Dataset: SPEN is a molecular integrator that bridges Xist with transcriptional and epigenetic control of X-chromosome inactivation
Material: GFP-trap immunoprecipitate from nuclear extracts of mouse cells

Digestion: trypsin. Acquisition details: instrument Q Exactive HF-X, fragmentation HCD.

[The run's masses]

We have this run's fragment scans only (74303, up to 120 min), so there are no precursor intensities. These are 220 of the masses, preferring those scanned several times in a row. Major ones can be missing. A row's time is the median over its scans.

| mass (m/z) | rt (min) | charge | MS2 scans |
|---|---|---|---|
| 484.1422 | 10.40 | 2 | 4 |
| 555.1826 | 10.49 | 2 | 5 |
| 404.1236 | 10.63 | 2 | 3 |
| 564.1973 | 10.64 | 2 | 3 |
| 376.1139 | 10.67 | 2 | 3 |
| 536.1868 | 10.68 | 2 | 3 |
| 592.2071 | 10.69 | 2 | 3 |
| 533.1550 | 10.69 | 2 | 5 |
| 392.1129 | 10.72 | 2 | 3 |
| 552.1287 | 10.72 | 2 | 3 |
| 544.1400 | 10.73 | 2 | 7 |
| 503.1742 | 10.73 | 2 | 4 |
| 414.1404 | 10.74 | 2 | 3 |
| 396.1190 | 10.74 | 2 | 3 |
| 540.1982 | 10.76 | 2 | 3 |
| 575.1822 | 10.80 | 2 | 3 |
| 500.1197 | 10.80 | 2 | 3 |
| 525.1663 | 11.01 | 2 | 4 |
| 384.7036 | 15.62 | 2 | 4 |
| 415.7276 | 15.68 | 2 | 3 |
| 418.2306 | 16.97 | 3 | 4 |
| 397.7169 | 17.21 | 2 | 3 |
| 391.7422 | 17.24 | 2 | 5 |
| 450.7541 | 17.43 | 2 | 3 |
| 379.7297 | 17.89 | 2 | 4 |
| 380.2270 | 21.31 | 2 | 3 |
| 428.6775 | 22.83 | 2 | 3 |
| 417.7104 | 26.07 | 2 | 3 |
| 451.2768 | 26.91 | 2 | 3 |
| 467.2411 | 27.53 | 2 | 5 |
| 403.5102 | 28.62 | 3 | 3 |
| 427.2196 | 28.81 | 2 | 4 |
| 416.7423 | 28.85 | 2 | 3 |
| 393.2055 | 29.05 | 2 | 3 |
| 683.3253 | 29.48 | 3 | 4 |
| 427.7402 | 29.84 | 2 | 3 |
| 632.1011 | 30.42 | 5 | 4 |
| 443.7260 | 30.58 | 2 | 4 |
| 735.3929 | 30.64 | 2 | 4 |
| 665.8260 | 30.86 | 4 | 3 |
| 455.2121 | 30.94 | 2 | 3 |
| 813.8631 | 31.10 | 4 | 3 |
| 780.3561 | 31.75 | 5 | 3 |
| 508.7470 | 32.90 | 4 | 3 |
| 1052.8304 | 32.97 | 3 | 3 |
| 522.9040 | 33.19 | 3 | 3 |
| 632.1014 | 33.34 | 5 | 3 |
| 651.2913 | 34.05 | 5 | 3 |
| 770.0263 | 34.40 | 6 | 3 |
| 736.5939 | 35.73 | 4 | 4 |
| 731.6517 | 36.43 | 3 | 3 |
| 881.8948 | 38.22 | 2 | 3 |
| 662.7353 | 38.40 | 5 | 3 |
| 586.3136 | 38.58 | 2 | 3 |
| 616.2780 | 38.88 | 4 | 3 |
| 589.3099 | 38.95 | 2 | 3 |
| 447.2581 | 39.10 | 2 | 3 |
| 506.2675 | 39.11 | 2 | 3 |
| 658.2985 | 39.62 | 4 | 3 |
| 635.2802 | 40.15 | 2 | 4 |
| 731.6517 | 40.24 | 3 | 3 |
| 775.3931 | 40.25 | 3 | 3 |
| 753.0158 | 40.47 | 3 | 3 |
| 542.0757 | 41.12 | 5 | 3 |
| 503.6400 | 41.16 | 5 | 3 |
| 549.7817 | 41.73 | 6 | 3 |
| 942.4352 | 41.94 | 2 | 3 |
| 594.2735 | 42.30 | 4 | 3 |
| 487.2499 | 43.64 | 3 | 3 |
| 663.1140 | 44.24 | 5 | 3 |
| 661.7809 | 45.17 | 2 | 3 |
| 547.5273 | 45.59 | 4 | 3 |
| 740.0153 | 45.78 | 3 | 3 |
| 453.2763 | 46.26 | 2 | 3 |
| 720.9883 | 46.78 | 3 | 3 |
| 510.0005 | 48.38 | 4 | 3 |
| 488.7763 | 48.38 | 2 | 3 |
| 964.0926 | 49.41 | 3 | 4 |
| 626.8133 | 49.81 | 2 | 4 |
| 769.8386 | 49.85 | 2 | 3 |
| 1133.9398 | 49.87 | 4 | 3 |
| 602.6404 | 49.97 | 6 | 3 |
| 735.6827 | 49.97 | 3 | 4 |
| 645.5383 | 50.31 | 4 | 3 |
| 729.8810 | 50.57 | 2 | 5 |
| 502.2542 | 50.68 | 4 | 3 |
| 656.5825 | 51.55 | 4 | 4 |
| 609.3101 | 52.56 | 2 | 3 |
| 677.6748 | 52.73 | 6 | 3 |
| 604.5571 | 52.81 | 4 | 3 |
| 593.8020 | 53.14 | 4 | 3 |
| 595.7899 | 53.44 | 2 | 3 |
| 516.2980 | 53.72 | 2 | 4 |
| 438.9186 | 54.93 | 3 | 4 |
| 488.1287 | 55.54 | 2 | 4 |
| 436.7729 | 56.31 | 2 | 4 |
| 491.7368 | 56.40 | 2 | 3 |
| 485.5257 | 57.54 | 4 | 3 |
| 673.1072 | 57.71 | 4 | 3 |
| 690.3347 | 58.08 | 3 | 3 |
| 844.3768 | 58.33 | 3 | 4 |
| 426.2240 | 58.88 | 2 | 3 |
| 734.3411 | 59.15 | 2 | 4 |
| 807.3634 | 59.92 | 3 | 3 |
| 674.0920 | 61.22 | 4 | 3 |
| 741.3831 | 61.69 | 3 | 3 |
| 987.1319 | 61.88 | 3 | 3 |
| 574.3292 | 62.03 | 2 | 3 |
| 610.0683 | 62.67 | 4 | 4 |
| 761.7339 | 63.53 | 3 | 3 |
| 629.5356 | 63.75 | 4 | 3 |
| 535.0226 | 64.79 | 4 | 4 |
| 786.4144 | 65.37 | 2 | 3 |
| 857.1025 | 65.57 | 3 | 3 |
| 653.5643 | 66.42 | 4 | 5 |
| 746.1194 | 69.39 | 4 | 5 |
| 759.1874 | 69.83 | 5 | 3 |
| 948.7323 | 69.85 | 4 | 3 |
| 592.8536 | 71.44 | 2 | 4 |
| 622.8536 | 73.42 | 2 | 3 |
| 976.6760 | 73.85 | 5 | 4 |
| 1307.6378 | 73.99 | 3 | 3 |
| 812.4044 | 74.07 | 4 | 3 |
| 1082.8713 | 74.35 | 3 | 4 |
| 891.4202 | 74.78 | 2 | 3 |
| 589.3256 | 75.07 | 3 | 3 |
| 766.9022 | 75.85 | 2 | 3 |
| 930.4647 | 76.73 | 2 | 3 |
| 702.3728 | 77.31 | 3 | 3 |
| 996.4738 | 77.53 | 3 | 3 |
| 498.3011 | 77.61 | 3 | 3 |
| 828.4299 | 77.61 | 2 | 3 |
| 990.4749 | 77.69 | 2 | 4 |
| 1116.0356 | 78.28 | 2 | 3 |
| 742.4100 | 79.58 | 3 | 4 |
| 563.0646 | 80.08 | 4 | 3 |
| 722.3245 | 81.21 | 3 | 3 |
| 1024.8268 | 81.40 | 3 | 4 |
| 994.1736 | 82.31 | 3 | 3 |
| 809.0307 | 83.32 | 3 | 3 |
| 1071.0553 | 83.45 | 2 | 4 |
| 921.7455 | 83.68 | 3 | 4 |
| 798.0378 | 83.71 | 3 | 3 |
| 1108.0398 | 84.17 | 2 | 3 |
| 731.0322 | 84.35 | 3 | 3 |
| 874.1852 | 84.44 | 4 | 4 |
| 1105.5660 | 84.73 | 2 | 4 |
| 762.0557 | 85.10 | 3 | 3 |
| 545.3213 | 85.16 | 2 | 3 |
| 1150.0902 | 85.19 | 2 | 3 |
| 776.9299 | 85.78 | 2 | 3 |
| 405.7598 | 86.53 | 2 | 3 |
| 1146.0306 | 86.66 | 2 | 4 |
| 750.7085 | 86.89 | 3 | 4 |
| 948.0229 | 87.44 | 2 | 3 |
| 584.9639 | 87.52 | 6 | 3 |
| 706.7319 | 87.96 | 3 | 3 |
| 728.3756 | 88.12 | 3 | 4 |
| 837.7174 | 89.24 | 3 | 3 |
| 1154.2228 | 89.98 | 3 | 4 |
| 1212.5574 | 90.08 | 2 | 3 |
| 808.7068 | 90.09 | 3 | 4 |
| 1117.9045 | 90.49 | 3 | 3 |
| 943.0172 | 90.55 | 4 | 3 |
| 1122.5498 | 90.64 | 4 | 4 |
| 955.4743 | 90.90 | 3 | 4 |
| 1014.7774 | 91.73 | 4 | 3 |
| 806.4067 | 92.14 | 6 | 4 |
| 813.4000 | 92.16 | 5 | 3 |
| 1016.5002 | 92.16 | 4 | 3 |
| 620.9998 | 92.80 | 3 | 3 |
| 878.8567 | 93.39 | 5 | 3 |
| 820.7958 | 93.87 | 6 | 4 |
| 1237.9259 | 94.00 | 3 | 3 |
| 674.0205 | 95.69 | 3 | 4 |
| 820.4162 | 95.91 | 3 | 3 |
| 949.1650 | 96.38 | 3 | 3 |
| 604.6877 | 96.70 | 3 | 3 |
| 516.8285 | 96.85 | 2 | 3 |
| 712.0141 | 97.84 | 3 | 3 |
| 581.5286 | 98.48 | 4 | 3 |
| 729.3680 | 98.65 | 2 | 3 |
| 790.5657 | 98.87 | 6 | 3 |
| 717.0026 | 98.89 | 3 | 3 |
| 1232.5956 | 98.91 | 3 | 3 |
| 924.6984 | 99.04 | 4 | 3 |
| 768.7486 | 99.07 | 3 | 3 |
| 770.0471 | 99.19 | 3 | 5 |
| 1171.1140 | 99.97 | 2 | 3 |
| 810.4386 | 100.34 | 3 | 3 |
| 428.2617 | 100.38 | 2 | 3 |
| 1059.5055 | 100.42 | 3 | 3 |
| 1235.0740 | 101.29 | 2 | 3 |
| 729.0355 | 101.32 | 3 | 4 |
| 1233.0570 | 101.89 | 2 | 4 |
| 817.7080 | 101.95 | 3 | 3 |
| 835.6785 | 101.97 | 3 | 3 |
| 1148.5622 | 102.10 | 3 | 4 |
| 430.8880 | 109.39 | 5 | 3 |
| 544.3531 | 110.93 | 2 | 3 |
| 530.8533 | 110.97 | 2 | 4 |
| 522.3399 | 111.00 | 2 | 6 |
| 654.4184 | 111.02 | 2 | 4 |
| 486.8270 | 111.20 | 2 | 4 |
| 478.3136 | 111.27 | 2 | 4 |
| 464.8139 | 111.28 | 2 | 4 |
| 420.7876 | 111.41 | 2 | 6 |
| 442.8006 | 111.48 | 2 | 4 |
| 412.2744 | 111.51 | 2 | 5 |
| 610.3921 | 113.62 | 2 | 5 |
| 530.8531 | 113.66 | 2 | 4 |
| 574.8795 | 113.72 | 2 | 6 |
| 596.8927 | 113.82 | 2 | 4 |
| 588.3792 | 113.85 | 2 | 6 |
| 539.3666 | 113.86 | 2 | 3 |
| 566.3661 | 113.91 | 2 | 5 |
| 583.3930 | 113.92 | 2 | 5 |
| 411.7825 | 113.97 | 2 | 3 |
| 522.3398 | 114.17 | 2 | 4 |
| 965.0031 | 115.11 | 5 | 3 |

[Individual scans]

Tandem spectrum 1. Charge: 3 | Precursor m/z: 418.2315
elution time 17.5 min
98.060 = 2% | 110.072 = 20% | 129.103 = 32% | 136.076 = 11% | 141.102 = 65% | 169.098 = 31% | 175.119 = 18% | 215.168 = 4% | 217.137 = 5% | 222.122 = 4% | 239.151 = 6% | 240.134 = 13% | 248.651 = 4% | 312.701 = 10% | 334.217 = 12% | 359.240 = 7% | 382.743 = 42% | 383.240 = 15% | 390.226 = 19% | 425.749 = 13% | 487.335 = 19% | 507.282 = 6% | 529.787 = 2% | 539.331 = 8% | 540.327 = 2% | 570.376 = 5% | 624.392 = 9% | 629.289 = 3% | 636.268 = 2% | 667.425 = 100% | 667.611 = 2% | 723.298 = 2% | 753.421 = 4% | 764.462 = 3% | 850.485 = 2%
Possible identities:
1) [-17.0265]-QKYPEHAIRK (prob. 0.90)
Peak annotations:
110.072 imm. H
129.103 y1-H2O+
136.076 imm. Y
222.122 b2-H2O+
240.134 b2+
312.701 y5++
425.749 y7++
487.335 y4+
507.282 y8++
624.392 y5+
629.289 b5+
850.485 y7+

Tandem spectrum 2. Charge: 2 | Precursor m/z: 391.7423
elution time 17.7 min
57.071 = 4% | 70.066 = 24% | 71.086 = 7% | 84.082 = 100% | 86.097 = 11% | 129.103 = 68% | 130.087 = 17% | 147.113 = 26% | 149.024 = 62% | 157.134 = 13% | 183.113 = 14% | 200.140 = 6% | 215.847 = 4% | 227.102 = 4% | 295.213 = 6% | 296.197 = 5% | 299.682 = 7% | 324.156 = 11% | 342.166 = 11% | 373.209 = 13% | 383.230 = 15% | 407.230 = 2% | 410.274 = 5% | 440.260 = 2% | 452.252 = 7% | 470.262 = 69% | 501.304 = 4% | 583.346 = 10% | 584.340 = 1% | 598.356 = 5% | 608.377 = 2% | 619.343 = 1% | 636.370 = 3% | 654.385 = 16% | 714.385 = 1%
Possible identities:
1) KALPPEK (prob. 0.99)
Peak annotations:
70.066 imm. P
84.082 imm. K-NH3
86.097 imm. L/I
129.103 y1-H2O+
130.087 y1-NH3+
147.113 y1+
183.113 b2-NH3+
200.140 b2+
227.102 int PE
295.213 b3-H2O+
296.197 b3-NH3+
324.156 int PPE
373.209 y3+
383.230 p-NH3++
410.274 b4+
452.252 y4-H2O+
470.262 y4+
583.346 y5+
608.377 a6+
619.343 b6-NH3+
636.370 b6+
654.385 y6+

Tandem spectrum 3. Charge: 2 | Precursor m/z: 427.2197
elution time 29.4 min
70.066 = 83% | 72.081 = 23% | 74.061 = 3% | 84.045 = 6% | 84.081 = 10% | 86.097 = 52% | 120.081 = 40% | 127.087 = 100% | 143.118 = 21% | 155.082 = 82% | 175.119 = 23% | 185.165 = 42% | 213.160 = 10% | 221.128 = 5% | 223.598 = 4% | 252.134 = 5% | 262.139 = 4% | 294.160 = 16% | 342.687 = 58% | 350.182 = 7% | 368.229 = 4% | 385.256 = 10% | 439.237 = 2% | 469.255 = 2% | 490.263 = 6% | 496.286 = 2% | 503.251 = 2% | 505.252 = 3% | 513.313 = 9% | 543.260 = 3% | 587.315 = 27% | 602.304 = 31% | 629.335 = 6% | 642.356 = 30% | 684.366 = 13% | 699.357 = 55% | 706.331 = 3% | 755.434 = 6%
Possible identities:
1) GPPPSWGR (prob. 0.95)
Peak annotations:
70.066 imm. P
127.087 a2+
155.082 b2+
175.119 y1+
252.134 b3+
350.182 y6++
505.252 y4+
602.304 y5+
699.357 y6+

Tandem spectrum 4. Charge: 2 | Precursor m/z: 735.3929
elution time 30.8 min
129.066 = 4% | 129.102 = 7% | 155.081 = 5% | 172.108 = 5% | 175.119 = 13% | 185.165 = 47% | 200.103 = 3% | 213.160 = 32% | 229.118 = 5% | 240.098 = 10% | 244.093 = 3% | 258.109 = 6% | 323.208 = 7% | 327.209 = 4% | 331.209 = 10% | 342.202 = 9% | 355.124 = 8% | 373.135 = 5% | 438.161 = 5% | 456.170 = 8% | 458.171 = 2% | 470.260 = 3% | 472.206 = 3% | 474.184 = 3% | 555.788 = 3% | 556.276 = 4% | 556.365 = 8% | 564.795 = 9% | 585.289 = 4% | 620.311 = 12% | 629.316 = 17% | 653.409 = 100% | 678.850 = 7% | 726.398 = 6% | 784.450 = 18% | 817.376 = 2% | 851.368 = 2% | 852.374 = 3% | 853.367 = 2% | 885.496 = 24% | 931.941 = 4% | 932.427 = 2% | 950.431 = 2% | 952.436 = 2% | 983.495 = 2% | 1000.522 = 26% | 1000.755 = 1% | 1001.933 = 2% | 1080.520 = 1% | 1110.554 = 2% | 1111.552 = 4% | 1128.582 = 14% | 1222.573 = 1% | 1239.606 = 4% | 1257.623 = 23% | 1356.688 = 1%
Possible identities:
1) IVEQDTMPPKGVR (prob. 0.99)
Peak annotations:
175.119 y1+
185.165 a2+
213.160 b2+
229.118 int VE
240.098 int EQ-H2O
244.093 int QD
258.109 int EQ
323.208 int PPK
327.209 y6++
331.209 y3+
342.202 b3+
355.124 int EQD-H2O
373.135 int EQD
470.260 b4+
472.206 int VEQD
474.184 int EQDT
555.788 y10-H2O++
556.276 y10-NH3++
564.795 y10++
585.289 b5+
620.311 y11-H2O++
629.316 y11++
653.409 y6+
678.850 y12++
784.450 y7+
817.376 b7+
885.496 y8+
983.495 y9-NH3+
1000.522 y9+
1111.552 y10-NH3+
1128.582 y10+
1239.606 y11-H2O+
1257.623 y11+
1356.688 y12+

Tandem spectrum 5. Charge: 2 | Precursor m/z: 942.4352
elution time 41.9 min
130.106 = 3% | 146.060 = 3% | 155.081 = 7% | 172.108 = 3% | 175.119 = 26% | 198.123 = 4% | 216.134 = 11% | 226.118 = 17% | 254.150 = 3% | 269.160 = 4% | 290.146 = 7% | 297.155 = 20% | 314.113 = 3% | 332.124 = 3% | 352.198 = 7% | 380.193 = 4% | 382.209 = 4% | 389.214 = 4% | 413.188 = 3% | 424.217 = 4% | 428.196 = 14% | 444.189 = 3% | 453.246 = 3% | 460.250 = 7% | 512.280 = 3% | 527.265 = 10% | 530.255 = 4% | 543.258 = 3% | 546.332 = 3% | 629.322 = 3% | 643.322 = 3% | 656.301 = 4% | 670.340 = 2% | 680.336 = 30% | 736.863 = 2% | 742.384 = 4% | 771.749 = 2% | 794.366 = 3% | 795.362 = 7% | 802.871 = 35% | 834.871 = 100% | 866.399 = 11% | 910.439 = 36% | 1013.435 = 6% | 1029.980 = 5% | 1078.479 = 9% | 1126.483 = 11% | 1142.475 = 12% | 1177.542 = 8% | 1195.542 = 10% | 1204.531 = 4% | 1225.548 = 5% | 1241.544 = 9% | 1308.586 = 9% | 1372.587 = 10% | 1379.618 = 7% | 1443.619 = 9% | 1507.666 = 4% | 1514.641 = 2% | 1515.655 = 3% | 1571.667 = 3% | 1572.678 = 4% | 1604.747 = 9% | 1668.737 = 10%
Possible identities:
1) SKPGAAMVEM[+15.9949]ADGYAVDR (prob. 0.99)
Peak annotations:
155.081 int PG
175.119 y1+
198.123 b2-H2O+
216.134 b2+
226.118 int PGA
290.146 y2+
297.155 int PGAA
352.198 b4-H2O+
389.214 y3+
424.217 b5-NH3+
428.196 int PGAAM
460.250 y4+
512.280 b6+
527.265 int PGAAMV
643.322 b7+
680.336 y6+
742.384 b8+
795.362 y7+
802.871 y16-CH4SO++
834.871 y16++
866.399 y8+
910.439 p-CH4SO++
1013.435 y9+
1078.479 y10-CH4SO+
1142.475 y10+
1177.542 y11-CH4SO+
1204.531 b12+
1241.544 y11+
1308.586 y12-CH4SO+
1372.587 y12+
1379.618 y13-CH4SO+
1443.619 y13+
1571.667 y15+
1572.678 y15+ iso1
1668.737 y16+

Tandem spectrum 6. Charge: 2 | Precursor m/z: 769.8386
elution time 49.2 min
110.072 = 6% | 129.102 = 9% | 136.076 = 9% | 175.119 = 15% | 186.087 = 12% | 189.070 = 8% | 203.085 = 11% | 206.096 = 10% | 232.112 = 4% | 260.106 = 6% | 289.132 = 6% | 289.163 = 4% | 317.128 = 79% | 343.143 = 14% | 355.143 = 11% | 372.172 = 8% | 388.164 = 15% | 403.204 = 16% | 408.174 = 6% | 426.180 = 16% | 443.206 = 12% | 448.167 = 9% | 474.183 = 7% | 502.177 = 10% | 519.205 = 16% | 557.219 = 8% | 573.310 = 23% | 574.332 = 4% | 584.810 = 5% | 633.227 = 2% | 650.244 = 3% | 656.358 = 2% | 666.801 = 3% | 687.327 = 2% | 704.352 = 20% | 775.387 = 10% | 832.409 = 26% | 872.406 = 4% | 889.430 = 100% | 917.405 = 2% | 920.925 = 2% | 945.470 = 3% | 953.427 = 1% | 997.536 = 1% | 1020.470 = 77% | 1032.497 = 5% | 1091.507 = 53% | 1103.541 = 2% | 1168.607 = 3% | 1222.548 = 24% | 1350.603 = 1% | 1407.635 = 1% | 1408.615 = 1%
Possible identities:
1) MGQMAMGGAMGINNR (prob. 0.99)
Peak annotations:
175.119 y1+
186.087 int GQ
189.070 b2+
203.085 int MA
232.112 int QM-CO
260.106 int QM
289.132 a3+
289.163 y2+
317.128 b3+
388.164 int GQMA
403.204 y3+
448.167 b4+
502.177 b5-NH3+
519.205 b5+
573.310 y5+
650.244 b6+
687.327 y6-NH3+
704.352 y6+
775.387 y7+
832.409 y8+
872.406 y9-NH3+
889.430 y9+
1020.470 y10+
1091.507 y11+
1222.548 y12+
1350.603 y13+
1407.635 y14+

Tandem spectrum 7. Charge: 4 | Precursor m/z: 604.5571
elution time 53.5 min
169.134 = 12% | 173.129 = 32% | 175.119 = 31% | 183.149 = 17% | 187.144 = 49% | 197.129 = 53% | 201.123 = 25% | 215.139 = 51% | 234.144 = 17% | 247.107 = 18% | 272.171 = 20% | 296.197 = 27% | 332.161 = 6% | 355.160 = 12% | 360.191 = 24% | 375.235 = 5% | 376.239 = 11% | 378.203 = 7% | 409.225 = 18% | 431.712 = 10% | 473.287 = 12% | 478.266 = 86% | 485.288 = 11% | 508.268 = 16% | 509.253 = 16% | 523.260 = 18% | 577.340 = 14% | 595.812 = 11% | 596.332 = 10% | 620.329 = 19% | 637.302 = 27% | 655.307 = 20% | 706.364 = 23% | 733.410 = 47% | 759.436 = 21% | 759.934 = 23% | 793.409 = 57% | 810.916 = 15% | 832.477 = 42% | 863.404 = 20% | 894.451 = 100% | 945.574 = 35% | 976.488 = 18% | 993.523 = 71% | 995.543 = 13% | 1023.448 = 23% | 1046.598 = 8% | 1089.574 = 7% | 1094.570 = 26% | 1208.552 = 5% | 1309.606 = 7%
Possible identities:
1) QLFHPEQLITGKEDAANNYAR (prob. 0.90)
Peak annotations:
175.119 y1+
355.160 int PEQ
409.225 y3+
431.712 b7-H2O++
508.268 b4-H2O+
509.253 b4-NH3+
523.260 y4+
595.812 b10-NH3++
637.302 y5+
655.307 y12++
863.404 b7-NH3+
976.488 b8-NH3+
993.523 b8+
1023.448 y9+
1089.574 b9-NH3+
1208.552 y11+
1309.606 y12+
Apparently also in the isolation window: ITVTSEVPFSK/2 at m/z 604.33, with b2+ 215.139, y2+ 234.144, y4+ 478.266, y7+ 793.409, y8+ 894.451, y10+ 1094.570

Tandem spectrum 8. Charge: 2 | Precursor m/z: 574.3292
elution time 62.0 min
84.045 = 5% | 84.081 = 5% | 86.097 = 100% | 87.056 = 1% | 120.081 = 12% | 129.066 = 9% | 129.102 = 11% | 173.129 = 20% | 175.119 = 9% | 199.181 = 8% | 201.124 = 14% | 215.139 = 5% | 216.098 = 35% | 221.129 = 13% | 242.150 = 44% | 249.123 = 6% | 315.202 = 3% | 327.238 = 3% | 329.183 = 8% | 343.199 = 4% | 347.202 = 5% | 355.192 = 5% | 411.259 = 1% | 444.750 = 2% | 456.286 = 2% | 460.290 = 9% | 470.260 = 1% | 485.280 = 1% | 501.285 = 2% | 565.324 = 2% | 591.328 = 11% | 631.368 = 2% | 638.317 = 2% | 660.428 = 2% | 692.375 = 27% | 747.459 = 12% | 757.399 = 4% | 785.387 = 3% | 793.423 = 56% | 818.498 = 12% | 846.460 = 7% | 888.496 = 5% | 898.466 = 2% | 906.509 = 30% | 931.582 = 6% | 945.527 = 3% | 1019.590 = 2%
Possible identities:
1) GAILTTMLATR (prob. 0.99)
Peak annotations:
86.097 imm. L/I
129.066 b2+
175.119 y1+
215.139 int LT
242.150 b3+
347.202 y3+
444.750 y8-H2O++
456.286 b5+
460.290 y4+
565.324 p-H2O++
591.328 y5+
692.375 y6+
793.423 y7+
888.496 y8-H2O+
906.509 y8+
1019.590 y9+

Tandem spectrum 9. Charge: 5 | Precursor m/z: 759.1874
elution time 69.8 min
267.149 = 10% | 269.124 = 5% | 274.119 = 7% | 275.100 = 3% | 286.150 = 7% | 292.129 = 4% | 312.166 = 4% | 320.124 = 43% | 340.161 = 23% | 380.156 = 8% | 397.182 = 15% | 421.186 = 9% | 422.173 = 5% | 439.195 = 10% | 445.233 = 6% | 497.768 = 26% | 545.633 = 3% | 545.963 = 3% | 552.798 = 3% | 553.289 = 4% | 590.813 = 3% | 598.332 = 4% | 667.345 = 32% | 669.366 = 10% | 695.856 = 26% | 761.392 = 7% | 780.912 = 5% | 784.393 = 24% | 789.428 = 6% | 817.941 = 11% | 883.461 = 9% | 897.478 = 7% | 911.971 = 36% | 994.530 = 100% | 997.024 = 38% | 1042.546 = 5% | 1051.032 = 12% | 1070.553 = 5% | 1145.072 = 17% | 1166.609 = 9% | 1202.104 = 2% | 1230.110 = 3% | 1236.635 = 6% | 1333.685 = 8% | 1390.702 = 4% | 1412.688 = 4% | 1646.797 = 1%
Possible identities:
1) GDFFPPERPQQLPHGLGGIGMGLGPGGQPIDANHLSK (prob. 0.90)
Peak annotations:
269.124 int GPGG
286.150 int ER
292.129 a3+
320.124 b3+
340.161 int PGGQ
445.233 y13+++
497.768 y9++
552.798 y10-H2O++
553.289 y10-NH3++
598.332 y5+
667.345 y13++
669.366 y6+
695.856 y14++
780.912 y16++
784.393 y7+
897.478 y8+
994.530 y9+
1051.032 b20++
1145.072 b22++
1230.110 b24++
1236.635 y12+
1333.685 y13+
1390.702 y14+
1412.688 b12+
1646.797 b14+

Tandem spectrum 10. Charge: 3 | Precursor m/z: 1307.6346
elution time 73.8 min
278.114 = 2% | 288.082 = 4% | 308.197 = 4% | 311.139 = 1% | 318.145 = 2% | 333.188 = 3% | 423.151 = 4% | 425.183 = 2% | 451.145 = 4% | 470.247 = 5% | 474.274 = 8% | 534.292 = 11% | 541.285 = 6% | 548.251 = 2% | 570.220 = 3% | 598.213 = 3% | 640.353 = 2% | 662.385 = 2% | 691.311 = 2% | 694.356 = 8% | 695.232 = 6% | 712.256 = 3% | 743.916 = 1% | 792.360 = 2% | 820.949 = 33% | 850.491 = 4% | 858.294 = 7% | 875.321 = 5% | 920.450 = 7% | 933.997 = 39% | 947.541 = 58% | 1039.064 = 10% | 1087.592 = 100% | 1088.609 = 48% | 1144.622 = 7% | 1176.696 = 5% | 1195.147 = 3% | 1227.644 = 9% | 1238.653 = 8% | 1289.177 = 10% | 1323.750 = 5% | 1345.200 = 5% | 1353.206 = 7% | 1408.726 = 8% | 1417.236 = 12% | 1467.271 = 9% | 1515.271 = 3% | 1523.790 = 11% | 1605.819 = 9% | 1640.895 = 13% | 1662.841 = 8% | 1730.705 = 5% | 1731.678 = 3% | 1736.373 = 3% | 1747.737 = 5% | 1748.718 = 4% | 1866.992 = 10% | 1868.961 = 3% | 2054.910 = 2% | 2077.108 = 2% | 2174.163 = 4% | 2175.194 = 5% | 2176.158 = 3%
Possible identities:
1) GDDYFNYNVQQTSTNPPLPEPGYFTKPPLVAHASR (prob. 0.99)
Peak annotations:
278.114 int NY
288.082 b3+
308.197 int PPL
311.139 int YF
318.145 int PGY
333.188 y3+
423.151 a4+
425.183 int YFN
451.145 b4+
470.247 y4+
474.274 y9++
534.292 int PPLPE
541.285 y5+
570.220 a5+
598.213 b5+
640.353 y6+
662.385 y12++
691.311 int PEPGYF
694.356 int PGYFTK
695.232 b6-NH3+
712.256 b6+
743.916 y13++
820.949 y15++
850.491 y8+
858.294 b7-NH3+
875.321 b7+
933.997 y17++
947.541 y9+
1039.064 y19++
1087.592 y20++
1144.622 y21++
1176.696 y11+
1195.147 y22++
1238.653 y23++
1289.177 y24++
1323.750 y12+
1353.206 y25++
1408.726 y26-NH3++
1417.236 y26++
1515.271 y28-NH3++
1523.790 y28++
1640.895 y15+
1730.705 b15-NH3+
1747.737 b15+
1866.992 y17+
2054.910 b18+
2077.108 y19+
2174.163 y20+

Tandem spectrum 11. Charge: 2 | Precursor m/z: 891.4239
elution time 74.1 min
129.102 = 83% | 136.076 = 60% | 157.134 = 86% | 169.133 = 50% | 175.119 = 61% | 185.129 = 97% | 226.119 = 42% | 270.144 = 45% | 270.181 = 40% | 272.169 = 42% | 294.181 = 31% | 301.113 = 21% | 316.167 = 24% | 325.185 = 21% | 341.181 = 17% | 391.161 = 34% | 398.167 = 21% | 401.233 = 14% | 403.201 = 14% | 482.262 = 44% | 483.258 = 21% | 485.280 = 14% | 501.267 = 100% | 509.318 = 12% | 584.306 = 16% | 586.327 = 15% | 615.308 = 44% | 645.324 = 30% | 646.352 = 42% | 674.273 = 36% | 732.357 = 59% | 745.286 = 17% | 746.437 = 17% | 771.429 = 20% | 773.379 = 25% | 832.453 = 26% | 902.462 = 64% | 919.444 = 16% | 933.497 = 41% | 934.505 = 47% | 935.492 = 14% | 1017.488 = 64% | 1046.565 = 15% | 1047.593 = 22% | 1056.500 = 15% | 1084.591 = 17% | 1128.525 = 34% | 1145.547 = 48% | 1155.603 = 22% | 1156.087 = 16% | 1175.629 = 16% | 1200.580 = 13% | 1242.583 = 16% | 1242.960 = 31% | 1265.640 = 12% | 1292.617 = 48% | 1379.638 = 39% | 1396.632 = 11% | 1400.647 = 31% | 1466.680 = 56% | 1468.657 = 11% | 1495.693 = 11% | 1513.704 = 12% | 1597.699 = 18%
Possible identities:
1) ALMSSFQDGLSYSTFK (prob. 0.99)
Peak annotations:
129.102 y1-H2O+
136.076 imm. Y
157.134 a2+
185.129 b2+
294.181 y2+
301.113 int QDG
316.167 b3+
391.161 int FQD
403.201 b4+
482.262 y4+
645.324 y5+
732.357 y6+
902.462 y8+
1017.488 y9+
1128.525 y10-NH3+
1145.547 y10+
1292.617 y11+
1379.638 y12+
1466.680 y13+
Apparently also in the isolation window: GAPVPATALEEDDEVQITSVSTSVPR/3 at m/z 890.12, with y1+ 175.119, b3+ 226.119, y2+ 272.169, b4+ 325.185, y6+ 646.352, y8+ 832.453, y9+ 933.497

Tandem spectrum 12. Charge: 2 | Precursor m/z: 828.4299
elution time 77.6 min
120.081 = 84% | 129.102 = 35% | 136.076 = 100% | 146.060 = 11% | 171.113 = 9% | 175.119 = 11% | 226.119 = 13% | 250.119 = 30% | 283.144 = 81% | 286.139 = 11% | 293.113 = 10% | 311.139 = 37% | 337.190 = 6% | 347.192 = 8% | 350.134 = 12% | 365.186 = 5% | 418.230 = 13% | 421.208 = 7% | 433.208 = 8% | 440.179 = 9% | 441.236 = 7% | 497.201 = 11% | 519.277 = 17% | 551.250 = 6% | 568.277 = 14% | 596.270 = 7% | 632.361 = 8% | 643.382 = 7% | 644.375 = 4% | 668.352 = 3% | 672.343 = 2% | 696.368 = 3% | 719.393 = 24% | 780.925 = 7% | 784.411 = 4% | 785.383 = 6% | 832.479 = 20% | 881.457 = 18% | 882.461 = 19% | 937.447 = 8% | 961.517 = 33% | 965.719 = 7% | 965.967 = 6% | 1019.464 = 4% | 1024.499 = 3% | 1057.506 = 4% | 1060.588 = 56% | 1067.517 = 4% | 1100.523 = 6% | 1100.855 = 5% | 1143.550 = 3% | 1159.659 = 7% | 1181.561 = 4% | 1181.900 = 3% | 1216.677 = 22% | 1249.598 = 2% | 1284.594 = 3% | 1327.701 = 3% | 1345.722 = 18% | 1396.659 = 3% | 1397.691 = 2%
Possible identities:
1) FYEGVVELSLTAAEK (prob. 0.99)
Peak annotations:
120.081 imm. F
129.102 y1-H2O+
136.076 imm. Y
283.144 a2+
286.139 int EGV
293.113 int YE
311.139 b2+
347.192 y3+
350.134 int YEG
418.230 y4+
440.179 b3+
497.201 b4+
519.277 y5+
568.277 a5+
596.270 b5+
632.361 y6+
719.393 y7+
832.479 y8+
961.517 y9+
1024.499 b9+
1060.588 y10+
1159.659 y11+
1216.677 y12+
1327.701 y13-H2O+
1345.722 y13+

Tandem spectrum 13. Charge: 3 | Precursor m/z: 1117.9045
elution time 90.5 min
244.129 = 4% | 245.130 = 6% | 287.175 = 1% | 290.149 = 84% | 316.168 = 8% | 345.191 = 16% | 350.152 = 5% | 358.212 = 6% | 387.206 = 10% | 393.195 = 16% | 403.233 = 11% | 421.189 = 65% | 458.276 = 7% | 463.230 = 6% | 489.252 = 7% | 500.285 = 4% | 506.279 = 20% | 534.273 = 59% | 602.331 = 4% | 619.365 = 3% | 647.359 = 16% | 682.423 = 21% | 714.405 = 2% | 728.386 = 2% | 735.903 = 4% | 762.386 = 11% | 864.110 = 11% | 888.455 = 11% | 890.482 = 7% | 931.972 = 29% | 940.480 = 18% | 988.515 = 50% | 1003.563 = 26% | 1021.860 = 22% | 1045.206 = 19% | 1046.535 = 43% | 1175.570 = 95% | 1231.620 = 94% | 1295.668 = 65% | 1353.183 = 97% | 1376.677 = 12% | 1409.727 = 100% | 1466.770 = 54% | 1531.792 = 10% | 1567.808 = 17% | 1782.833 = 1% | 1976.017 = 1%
Possible identities:
1) AFAMIIDKLEEDISSSMTNSTAASRPPVTLR (prob. 0.90)
Peak annotations:
244.129 int DK
245.130 int MI
290.149 b3+
316.168 int AMI
350.152 int FAM
393.195 a4+
421.189 b4+
506.279 a5+
534.273 b5+
619.365 a6+
647.359 b6+
682.423 y6+
735.903 y14++
762.386 b7+
888.455 y17++
890.482 b8+
931.972 y18++
988.515 y19++
1003.563 b9+
1045.206 y29+++
1231.620 y23++
1295.668 y24++
1353.183 y25++
1376.677 b12+
1409.727 y26++
1531.792 y28++
1976.017 y19+

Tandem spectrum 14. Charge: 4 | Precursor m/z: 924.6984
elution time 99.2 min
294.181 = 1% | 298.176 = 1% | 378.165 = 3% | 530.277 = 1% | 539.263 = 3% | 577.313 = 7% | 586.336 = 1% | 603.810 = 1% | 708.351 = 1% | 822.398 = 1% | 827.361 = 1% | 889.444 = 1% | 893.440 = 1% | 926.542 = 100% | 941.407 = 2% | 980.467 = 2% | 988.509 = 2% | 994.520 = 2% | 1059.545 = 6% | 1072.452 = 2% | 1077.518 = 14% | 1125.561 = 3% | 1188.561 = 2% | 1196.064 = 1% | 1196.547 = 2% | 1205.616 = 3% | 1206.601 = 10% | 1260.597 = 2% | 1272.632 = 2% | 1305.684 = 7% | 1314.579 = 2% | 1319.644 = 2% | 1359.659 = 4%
Possible identities:
1) KIGYNPDTVAFVPISGWNGDNMLEPSANMPWFK (prob. 0.90)
Peak annotations:
294.181 y2+
298.176 int PIS
530.277 b10++
539.263 y9++
577.313 y4+
603.810 b11++
708.351 y5+
822.398 y6+
889.444 b8+
893.440 y7+
980.467 y8+
988.509 b9+
1059.545 b10+
1077.518 y9+
1305.684 b12+
1319.644 y11+

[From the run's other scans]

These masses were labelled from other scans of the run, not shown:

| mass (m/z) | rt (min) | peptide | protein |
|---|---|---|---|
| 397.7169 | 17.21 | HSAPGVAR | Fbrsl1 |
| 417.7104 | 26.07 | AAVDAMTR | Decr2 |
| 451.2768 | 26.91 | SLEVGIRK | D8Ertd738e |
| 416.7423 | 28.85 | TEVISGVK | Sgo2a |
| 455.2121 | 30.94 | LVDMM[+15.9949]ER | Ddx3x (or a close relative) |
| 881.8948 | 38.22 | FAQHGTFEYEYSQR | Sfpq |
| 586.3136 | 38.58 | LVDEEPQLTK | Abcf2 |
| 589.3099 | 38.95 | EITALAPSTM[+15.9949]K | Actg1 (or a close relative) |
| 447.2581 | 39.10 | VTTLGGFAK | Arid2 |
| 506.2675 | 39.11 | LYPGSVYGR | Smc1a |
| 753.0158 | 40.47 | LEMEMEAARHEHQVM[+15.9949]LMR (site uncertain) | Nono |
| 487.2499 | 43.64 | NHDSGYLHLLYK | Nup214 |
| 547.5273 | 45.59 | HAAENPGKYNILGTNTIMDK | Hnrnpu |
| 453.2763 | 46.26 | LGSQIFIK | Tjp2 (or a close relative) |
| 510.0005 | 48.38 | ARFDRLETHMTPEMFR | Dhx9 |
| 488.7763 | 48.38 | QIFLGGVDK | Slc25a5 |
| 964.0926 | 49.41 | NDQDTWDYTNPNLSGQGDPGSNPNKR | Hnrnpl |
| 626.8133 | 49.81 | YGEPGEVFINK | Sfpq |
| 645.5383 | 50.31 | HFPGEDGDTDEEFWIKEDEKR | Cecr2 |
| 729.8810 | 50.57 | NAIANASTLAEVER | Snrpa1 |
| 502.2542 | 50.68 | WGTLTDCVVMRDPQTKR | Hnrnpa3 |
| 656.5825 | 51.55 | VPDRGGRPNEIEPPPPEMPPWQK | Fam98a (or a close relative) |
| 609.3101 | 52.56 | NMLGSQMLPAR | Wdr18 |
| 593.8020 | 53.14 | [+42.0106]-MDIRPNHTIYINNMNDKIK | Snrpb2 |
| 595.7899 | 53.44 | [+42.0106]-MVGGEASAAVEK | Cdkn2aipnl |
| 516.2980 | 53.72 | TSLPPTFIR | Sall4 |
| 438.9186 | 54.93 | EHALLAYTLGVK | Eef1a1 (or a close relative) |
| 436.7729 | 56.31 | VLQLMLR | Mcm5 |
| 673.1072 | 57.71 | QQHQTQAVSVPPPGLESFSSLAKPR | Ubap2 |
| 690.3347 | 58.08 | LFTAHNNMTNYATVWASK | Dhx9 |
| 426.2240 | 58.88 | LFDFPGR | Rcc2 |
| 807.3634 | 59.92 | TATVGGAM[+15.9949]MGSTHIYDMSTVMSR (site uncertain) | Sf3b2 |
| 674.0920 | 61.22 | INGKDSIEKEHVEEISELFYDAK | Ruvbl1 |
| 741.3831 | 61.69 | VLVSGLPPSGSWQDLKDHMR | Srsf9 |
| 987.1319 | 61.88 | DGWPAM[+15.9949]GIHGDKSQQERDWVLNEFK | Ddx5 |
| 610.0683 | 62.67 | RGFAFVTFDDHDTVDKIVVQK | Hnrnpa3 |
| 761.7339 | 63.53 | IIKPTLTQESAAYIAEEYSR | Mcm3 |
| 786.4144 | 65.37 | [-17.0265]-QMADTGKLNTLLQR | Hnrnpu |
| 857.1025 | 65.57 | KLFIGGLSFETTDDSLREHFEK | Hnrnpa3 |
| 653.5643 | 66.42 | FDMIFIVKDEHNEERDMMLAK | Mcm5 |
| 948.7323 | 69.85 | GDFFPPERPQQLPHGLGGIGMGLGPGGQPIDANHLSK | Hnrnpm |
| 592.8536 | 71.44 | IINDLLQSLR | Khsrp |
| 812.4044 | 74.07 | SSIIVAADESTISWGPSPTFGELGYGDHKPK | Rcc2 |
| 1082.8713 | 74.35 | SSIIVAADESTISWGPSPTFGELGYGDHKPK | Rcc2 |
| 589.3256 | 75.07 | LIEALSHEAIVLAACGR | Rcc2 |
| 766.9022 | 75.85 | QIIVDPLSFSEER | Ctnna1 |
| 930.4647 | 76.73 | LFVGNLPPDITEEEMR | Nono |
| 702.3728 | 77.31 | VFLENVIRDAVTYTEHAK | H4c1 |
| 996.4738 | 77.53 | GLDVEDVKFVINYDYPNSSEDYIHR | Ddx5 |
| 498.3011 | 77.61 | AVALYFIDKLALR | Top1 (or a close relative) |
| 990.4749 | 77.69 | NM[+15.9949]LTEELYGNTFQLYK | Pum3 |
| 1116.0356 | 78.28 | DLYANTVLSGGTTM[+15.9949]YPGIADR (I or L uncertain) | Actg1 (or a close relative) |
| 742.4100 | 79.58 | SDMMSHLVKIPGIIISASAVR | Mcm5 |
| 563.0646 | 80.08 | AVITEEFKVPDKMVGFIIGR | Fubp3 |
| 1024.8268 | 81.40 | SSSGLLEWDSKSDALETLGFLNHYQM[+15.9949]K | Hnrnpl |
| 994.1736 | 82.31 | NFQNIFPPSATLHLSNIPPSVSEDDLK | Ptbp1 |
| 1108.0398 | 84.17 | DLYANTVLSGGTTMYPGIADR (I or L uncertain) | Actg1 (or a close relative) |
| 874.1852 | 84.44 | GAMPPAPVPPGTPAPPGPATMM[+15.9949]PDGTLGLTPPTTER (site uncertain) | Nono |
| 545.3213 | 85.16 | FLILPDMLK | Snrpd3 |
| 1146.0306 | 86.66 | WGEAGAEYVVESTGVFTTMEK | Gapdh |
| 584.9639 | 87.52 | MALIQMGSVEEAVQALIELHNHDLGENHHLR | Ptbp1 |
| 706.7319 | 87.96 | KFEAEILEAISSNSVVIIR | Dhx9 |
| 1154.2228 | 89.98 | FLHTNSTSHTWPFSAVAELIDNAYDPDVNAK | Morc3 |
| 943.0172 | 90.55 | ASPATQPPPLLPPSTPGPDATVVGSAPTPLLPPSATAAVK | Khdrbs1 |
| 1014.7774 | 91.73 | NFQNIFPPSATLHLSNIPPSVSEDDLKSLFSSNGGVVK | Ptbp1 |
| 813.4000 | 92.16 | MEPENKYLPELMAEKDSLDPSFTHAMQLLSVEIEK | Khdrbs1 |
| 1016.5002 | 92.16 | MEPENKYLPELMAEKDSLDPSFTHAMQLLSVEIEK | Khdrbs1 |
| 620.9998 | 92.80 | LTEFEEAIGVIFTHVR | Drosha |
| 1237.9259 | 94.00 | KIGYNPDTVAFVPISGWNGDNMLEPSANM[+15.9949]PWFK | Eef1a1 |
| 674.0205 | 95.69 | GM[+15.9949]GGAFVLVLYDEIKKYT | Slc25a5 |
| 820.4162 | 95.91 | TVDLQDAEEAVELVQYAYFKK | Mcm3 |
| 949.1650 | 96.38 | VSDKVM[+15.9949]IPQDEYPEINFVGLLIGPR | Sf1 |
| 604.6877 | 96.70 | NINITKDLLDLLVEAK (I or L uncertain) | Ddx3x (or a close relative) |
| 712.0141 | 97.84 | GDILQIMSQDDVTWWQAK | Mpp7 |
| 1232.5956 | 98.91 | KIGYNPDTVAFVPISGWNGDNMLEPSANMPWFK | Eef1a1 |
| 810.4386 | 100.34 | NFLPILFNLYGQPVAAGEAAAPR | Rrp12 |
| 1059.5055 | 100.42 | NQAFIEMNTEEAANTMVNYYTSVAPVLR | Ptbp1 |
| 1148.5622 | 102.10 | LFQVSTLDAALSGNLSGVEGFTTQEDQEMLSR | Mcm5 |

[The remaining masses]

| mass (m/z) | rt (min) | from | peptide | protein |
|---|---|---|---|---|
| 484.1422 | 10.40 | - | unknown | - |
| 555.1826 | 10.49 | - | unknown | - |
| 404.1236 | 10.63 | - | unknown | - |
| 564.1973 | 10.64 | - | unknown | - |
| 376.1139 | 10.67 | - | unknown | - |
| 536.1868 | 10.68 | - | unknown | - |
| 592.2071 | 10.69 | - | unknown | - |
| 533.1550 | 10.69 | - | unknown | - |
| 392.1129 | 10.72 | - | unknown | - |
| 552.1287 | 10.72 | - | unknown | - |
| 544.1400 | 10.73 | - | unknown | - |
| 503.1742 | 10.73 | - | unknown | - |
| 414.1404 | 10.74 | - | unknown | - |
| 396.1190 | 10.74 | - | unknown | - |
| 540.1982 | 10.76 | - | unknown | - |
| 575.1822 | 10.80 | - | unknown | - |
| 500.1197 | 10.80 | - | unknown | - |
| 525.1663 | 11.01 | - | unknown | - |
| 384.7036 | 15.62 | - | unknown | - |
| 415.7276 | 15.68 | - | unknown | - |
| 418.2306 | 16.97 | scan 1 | [-17.0265]-QKYPEHAIRK | Mcm5 |
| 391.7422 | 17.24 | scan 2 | KALPPEK | Hnrnpu |
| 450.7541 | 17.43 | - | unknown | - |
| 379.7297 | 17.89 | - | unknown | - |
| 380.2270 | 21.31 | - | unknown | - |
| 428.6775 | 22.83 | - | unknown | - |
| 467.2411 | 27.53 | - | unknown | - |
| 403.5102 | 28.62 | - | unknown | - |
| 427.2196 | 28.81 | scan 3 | GPPPSWGR | Srsf3 |
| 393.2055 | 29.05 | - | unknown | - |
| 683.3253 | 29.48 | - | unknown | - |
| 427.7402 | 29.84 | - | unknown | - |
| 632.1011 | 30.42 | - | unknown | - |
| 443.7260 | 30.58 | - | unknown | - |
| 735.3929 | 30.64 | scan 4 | IVEQDTMPPKGVR | Ddx3x (or a close relative) |
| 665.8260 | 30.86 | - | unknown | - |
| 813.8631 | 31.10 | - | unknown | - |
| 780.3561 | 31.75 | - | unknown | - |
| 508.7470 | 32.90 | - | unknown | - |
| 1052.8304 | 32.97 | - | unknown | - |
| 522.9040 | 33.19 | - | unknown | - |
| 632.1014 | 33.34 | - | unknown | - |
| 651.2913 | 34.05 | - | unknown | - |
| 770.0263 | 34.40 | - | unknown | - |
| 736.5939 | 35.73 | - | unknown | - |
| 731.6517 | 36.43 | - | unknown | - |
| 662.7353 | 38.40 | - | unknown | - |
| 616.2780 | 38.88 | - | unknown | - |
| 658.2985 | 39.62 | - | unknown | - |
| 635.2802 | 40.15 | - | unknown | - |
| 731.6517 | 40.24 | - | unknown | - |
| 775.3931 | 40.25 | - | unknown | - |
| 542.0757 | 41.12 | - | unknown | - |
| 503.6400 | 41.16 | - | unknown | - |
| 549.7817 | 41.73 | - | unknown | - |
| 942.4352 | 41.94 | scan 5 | SKPGAAMVEM[+15.9949]ADGYAVDR | Hnrnpl |
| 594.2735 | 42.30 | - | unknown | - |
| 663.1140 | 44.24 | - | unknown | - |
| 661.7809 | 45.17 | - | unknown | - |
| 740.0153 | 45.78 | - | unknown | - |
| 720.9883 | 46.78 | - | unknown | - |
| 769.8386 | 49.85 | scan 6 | MGQMAMGGAMGINNR | Nono |
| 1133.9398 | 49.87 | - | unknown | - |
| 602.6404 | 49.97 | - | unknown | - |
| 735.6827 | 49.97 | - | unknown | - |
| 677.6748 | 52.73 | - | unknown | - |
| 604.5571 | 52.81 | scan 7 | QLFHPEQLITGKEDAANNYAR | Tuba1a (or a close relative) |
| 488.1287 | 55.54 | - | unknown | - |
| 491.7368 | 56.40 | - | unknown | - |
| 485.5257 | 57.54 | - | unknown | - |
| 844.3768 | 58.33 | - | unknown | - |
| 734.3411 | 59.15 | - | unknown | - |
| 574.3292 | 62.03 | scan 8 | GAILTTMLATR | Camk2b (or a close relative) |
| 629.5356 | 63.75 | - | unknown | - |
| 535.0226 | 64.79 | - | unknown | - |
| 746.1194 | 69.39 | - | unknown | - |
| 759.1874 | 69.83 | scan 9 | GDFFPPERPQQLPHGLGGIGMGLGPGGQPIDANHLSK | Hnrnpm |
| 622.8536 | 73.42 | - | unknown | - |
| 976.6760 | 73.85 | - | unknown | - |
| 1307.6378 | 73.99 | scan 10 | GDDYFNYNVQQTSTNPPLPEPGYFTKPPLVAHASR | Ranbp2 |
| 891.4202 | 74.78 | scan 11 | ALMSSFQDGLSYSTFK | Bcl2l14 |
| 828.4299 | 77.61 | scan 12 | FYEGVVELSLTAAEK | Nup155 |
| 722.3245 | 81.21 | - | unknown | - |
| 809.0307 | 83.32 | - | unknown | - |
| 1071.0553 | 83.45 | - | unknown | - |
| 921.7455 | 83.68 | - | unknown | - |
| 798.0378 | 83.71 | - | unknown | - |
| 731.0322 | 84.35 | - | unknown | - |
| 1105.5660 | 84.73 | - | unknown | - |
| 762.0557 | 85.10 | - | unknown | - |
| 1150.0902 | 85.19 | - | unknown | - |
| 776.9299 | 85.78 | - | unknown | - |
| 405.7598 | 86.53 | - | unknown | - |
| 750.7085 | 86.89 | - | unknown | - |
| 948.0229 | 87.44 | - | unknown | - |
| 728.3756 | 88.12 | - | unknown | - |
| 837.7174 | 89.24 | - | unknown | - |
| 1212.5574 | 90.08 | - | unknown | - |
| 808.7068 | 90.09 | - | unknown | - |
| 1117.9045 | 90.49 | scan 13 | AFAMIIDKLEEDISSSMTNSTAASRPPVTLR | Pcbp2 |
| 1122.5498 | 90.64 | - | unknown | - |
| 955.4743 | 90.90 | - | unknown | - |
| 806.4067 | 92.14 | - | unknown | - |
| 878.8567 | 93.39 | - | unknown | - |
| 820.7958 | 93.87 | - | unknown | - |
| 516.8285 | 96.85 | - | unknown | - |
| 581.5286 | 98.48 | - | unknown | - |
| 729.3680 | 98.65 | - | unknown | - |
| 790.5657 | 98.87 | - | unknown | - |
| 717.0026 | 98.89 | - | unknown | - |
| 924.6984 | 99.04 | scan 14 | KIGYNPDTVAFVPISGWNGDNMLEPSANMPWFK | Eef1a1 |
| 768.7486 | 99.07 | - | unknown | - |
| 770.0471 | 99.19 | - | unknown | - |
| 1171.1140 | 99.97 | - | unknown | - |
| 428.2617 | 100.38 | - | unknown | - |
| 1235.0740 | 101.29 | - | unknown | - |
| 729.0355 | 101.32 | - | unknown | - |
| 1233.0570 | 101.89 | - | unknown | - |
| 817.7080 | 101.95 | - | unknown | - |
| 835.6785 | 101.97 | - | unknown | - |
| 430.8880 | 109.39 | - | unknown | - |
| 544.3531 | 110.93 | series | probably a PEG-type polymer or detergent, in a series with steps of C2H4O | - |
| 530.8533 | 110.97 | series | probably a PEG-type polymer or detergent, in a series with steps of C2H4O | - |
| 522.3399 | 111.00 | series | probably a PEG-type polymer or detergent, in a series with steps of C2H4O | - |
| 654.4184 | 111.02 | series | probably a PEG-type polymer or detergent, in a series with steps of C2H4O | - |
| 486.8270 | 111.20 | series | probably a PEG-type polymer or detergent, in a series with steps of C2H4O | - |
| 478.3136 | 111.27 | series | probably a PEG-type polymer or detergent, in a series with steps of C2H4O | - |
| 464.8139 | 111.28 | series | probably a PEG-type polymer or detergent, in a series with steps of C2H4O | - |
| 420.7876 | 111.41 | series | probably a PEG-type polymer or detergent, in a series with steps of C2H4O | - |
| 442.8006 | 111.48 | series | probably a PEG-type polymer or detergent, in a series with steps of C2H4O | - |
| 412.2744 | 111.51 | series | probably a PEG-type polymer or detergent, in a series with steps of C2H4O | - |
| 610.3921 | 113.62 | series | probably a PEG-type polymer or detergent, in a series with steps of C2H4O | - |
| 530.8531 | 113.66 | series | probably a PEG-type polymer or detergent, in a series with steps of C2H4O | - |
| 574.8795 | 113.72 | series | probably a PEG-type polymer or detergent, in a series with steps of C2H4O | - |
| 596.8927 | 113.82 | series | probably a PEG-type polymer or detergent, in a series with steps of C2H4O | - |
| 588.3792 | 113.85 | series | probably a PEG-type polymer or detergent, in a series with steps of C2H4O | - |
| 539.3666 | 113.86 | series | probably a PEG-type polymer or detergent, in a series with steps of C2H4O | - |
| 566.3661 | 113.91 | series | probably a PEG-type polymer or detergent, in a series with steps of C2H4O | - |
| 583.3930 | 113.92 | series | probably a PEG-type polymer or detergent, in a series with steps of C2H4O | - |
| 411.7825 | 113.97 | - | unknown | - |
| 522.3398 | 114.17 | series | probably a PEG-type polymer or detergent, in a series with steps of C2H4O | - |
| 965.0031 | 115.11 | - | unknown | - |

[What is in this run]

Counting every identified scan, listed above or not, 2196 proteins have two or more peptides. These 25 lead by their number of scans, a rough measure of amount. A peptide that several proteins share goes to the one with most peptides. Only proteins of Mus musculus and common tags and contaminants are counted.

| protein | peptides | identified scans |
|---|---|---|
| Heterogeneous nuclear ribonucleoprotein L (Hnrnpl, Q8R081) | 73 | 316 |
| Probable ATP-dependent RNA helicase DDX5 (Ddx5, Q61656) | 86 | 264 |
| Elongation factor 1-alpha 1 (Eef1a1, P10126) | 50 | 259 |
| ATP-dependent RNA helicase DDX3X (Ddx3x, Q62167) | 89 | 231 |
| Heterogeneous nuclear ribonucleoprotein H (Hnrnph1, O35737) | 38 | 202 |
| Splicing factor, proline- and glutamine-rich (Sfpq, Q8VIJ6) | 87 | 200 |
| ADP/ATP translocase 2 (Slc25a5, P51881) | 50 | 191 |
| E3 SUMO-protein ligase RanBP2 (Ranbp2, Q9ERU9) | 131 | 182 |
| Non-POU domain-containing octamer-binding protein (Nono, Q99K48) | 58 | 177 |
| ATP-dependent RNA helicase A (Dhx9, O70133) | 81 | 168 |
| Heterogeneous nuclear ribonucleoprotein A3 (Hnrnpa3, Q8BG05) | 48 | 162 |
| Heterogeneous nuclear ribonucleoprotein U (Hnrnpu, Q8VEK3) | 59 | 158 |
| Splicing factor 3B subunit 1 (Sf3b1, Q99NB9) | 90 | 153 |
| DNA replication licensing factor MCM3 (Mcm3, P25206) | 72 | 144 |
| Protein RCC2 (Rcc2, Q8BK67) | 47 | 143 |
| DNA replication licensing factor MCM5 (Mcm5, P49718) | 64 | 141 |
| DNA topoisomerase 1 (Top1, Q04750) | 72 | 140 |
| Heterogeneous nuclear ribonucleoprotein K (Hnrnpk, P61979) | 41 | 133 |
| U5 small nuclear ribonucleoprotein 200 kDa helicase (Snrnp200, Q6P4T2) | 83 | 124 |
| Heterogeneous nuclear ribonucleoprotein M (Hnrnpm, Q9D0E1) | 55 | 123 |
| Actin, cytoplasmic 2 (Actg1, P63260) | 36 | 120 |
| Kinesin-like protein KIFC1 (Kifc1, Q9QWT9) | 68 | 114 |
| Transcription factor 20 (Tcf20, Q9EPQ8) | 75 | 113 |
| Protein Shroom2 (Shroom2, A2ALU4) | 72 | 108 |
| AT-rich interactive domain-containing protein 1A (Arid1a, A2BH40) | 68 | 108 |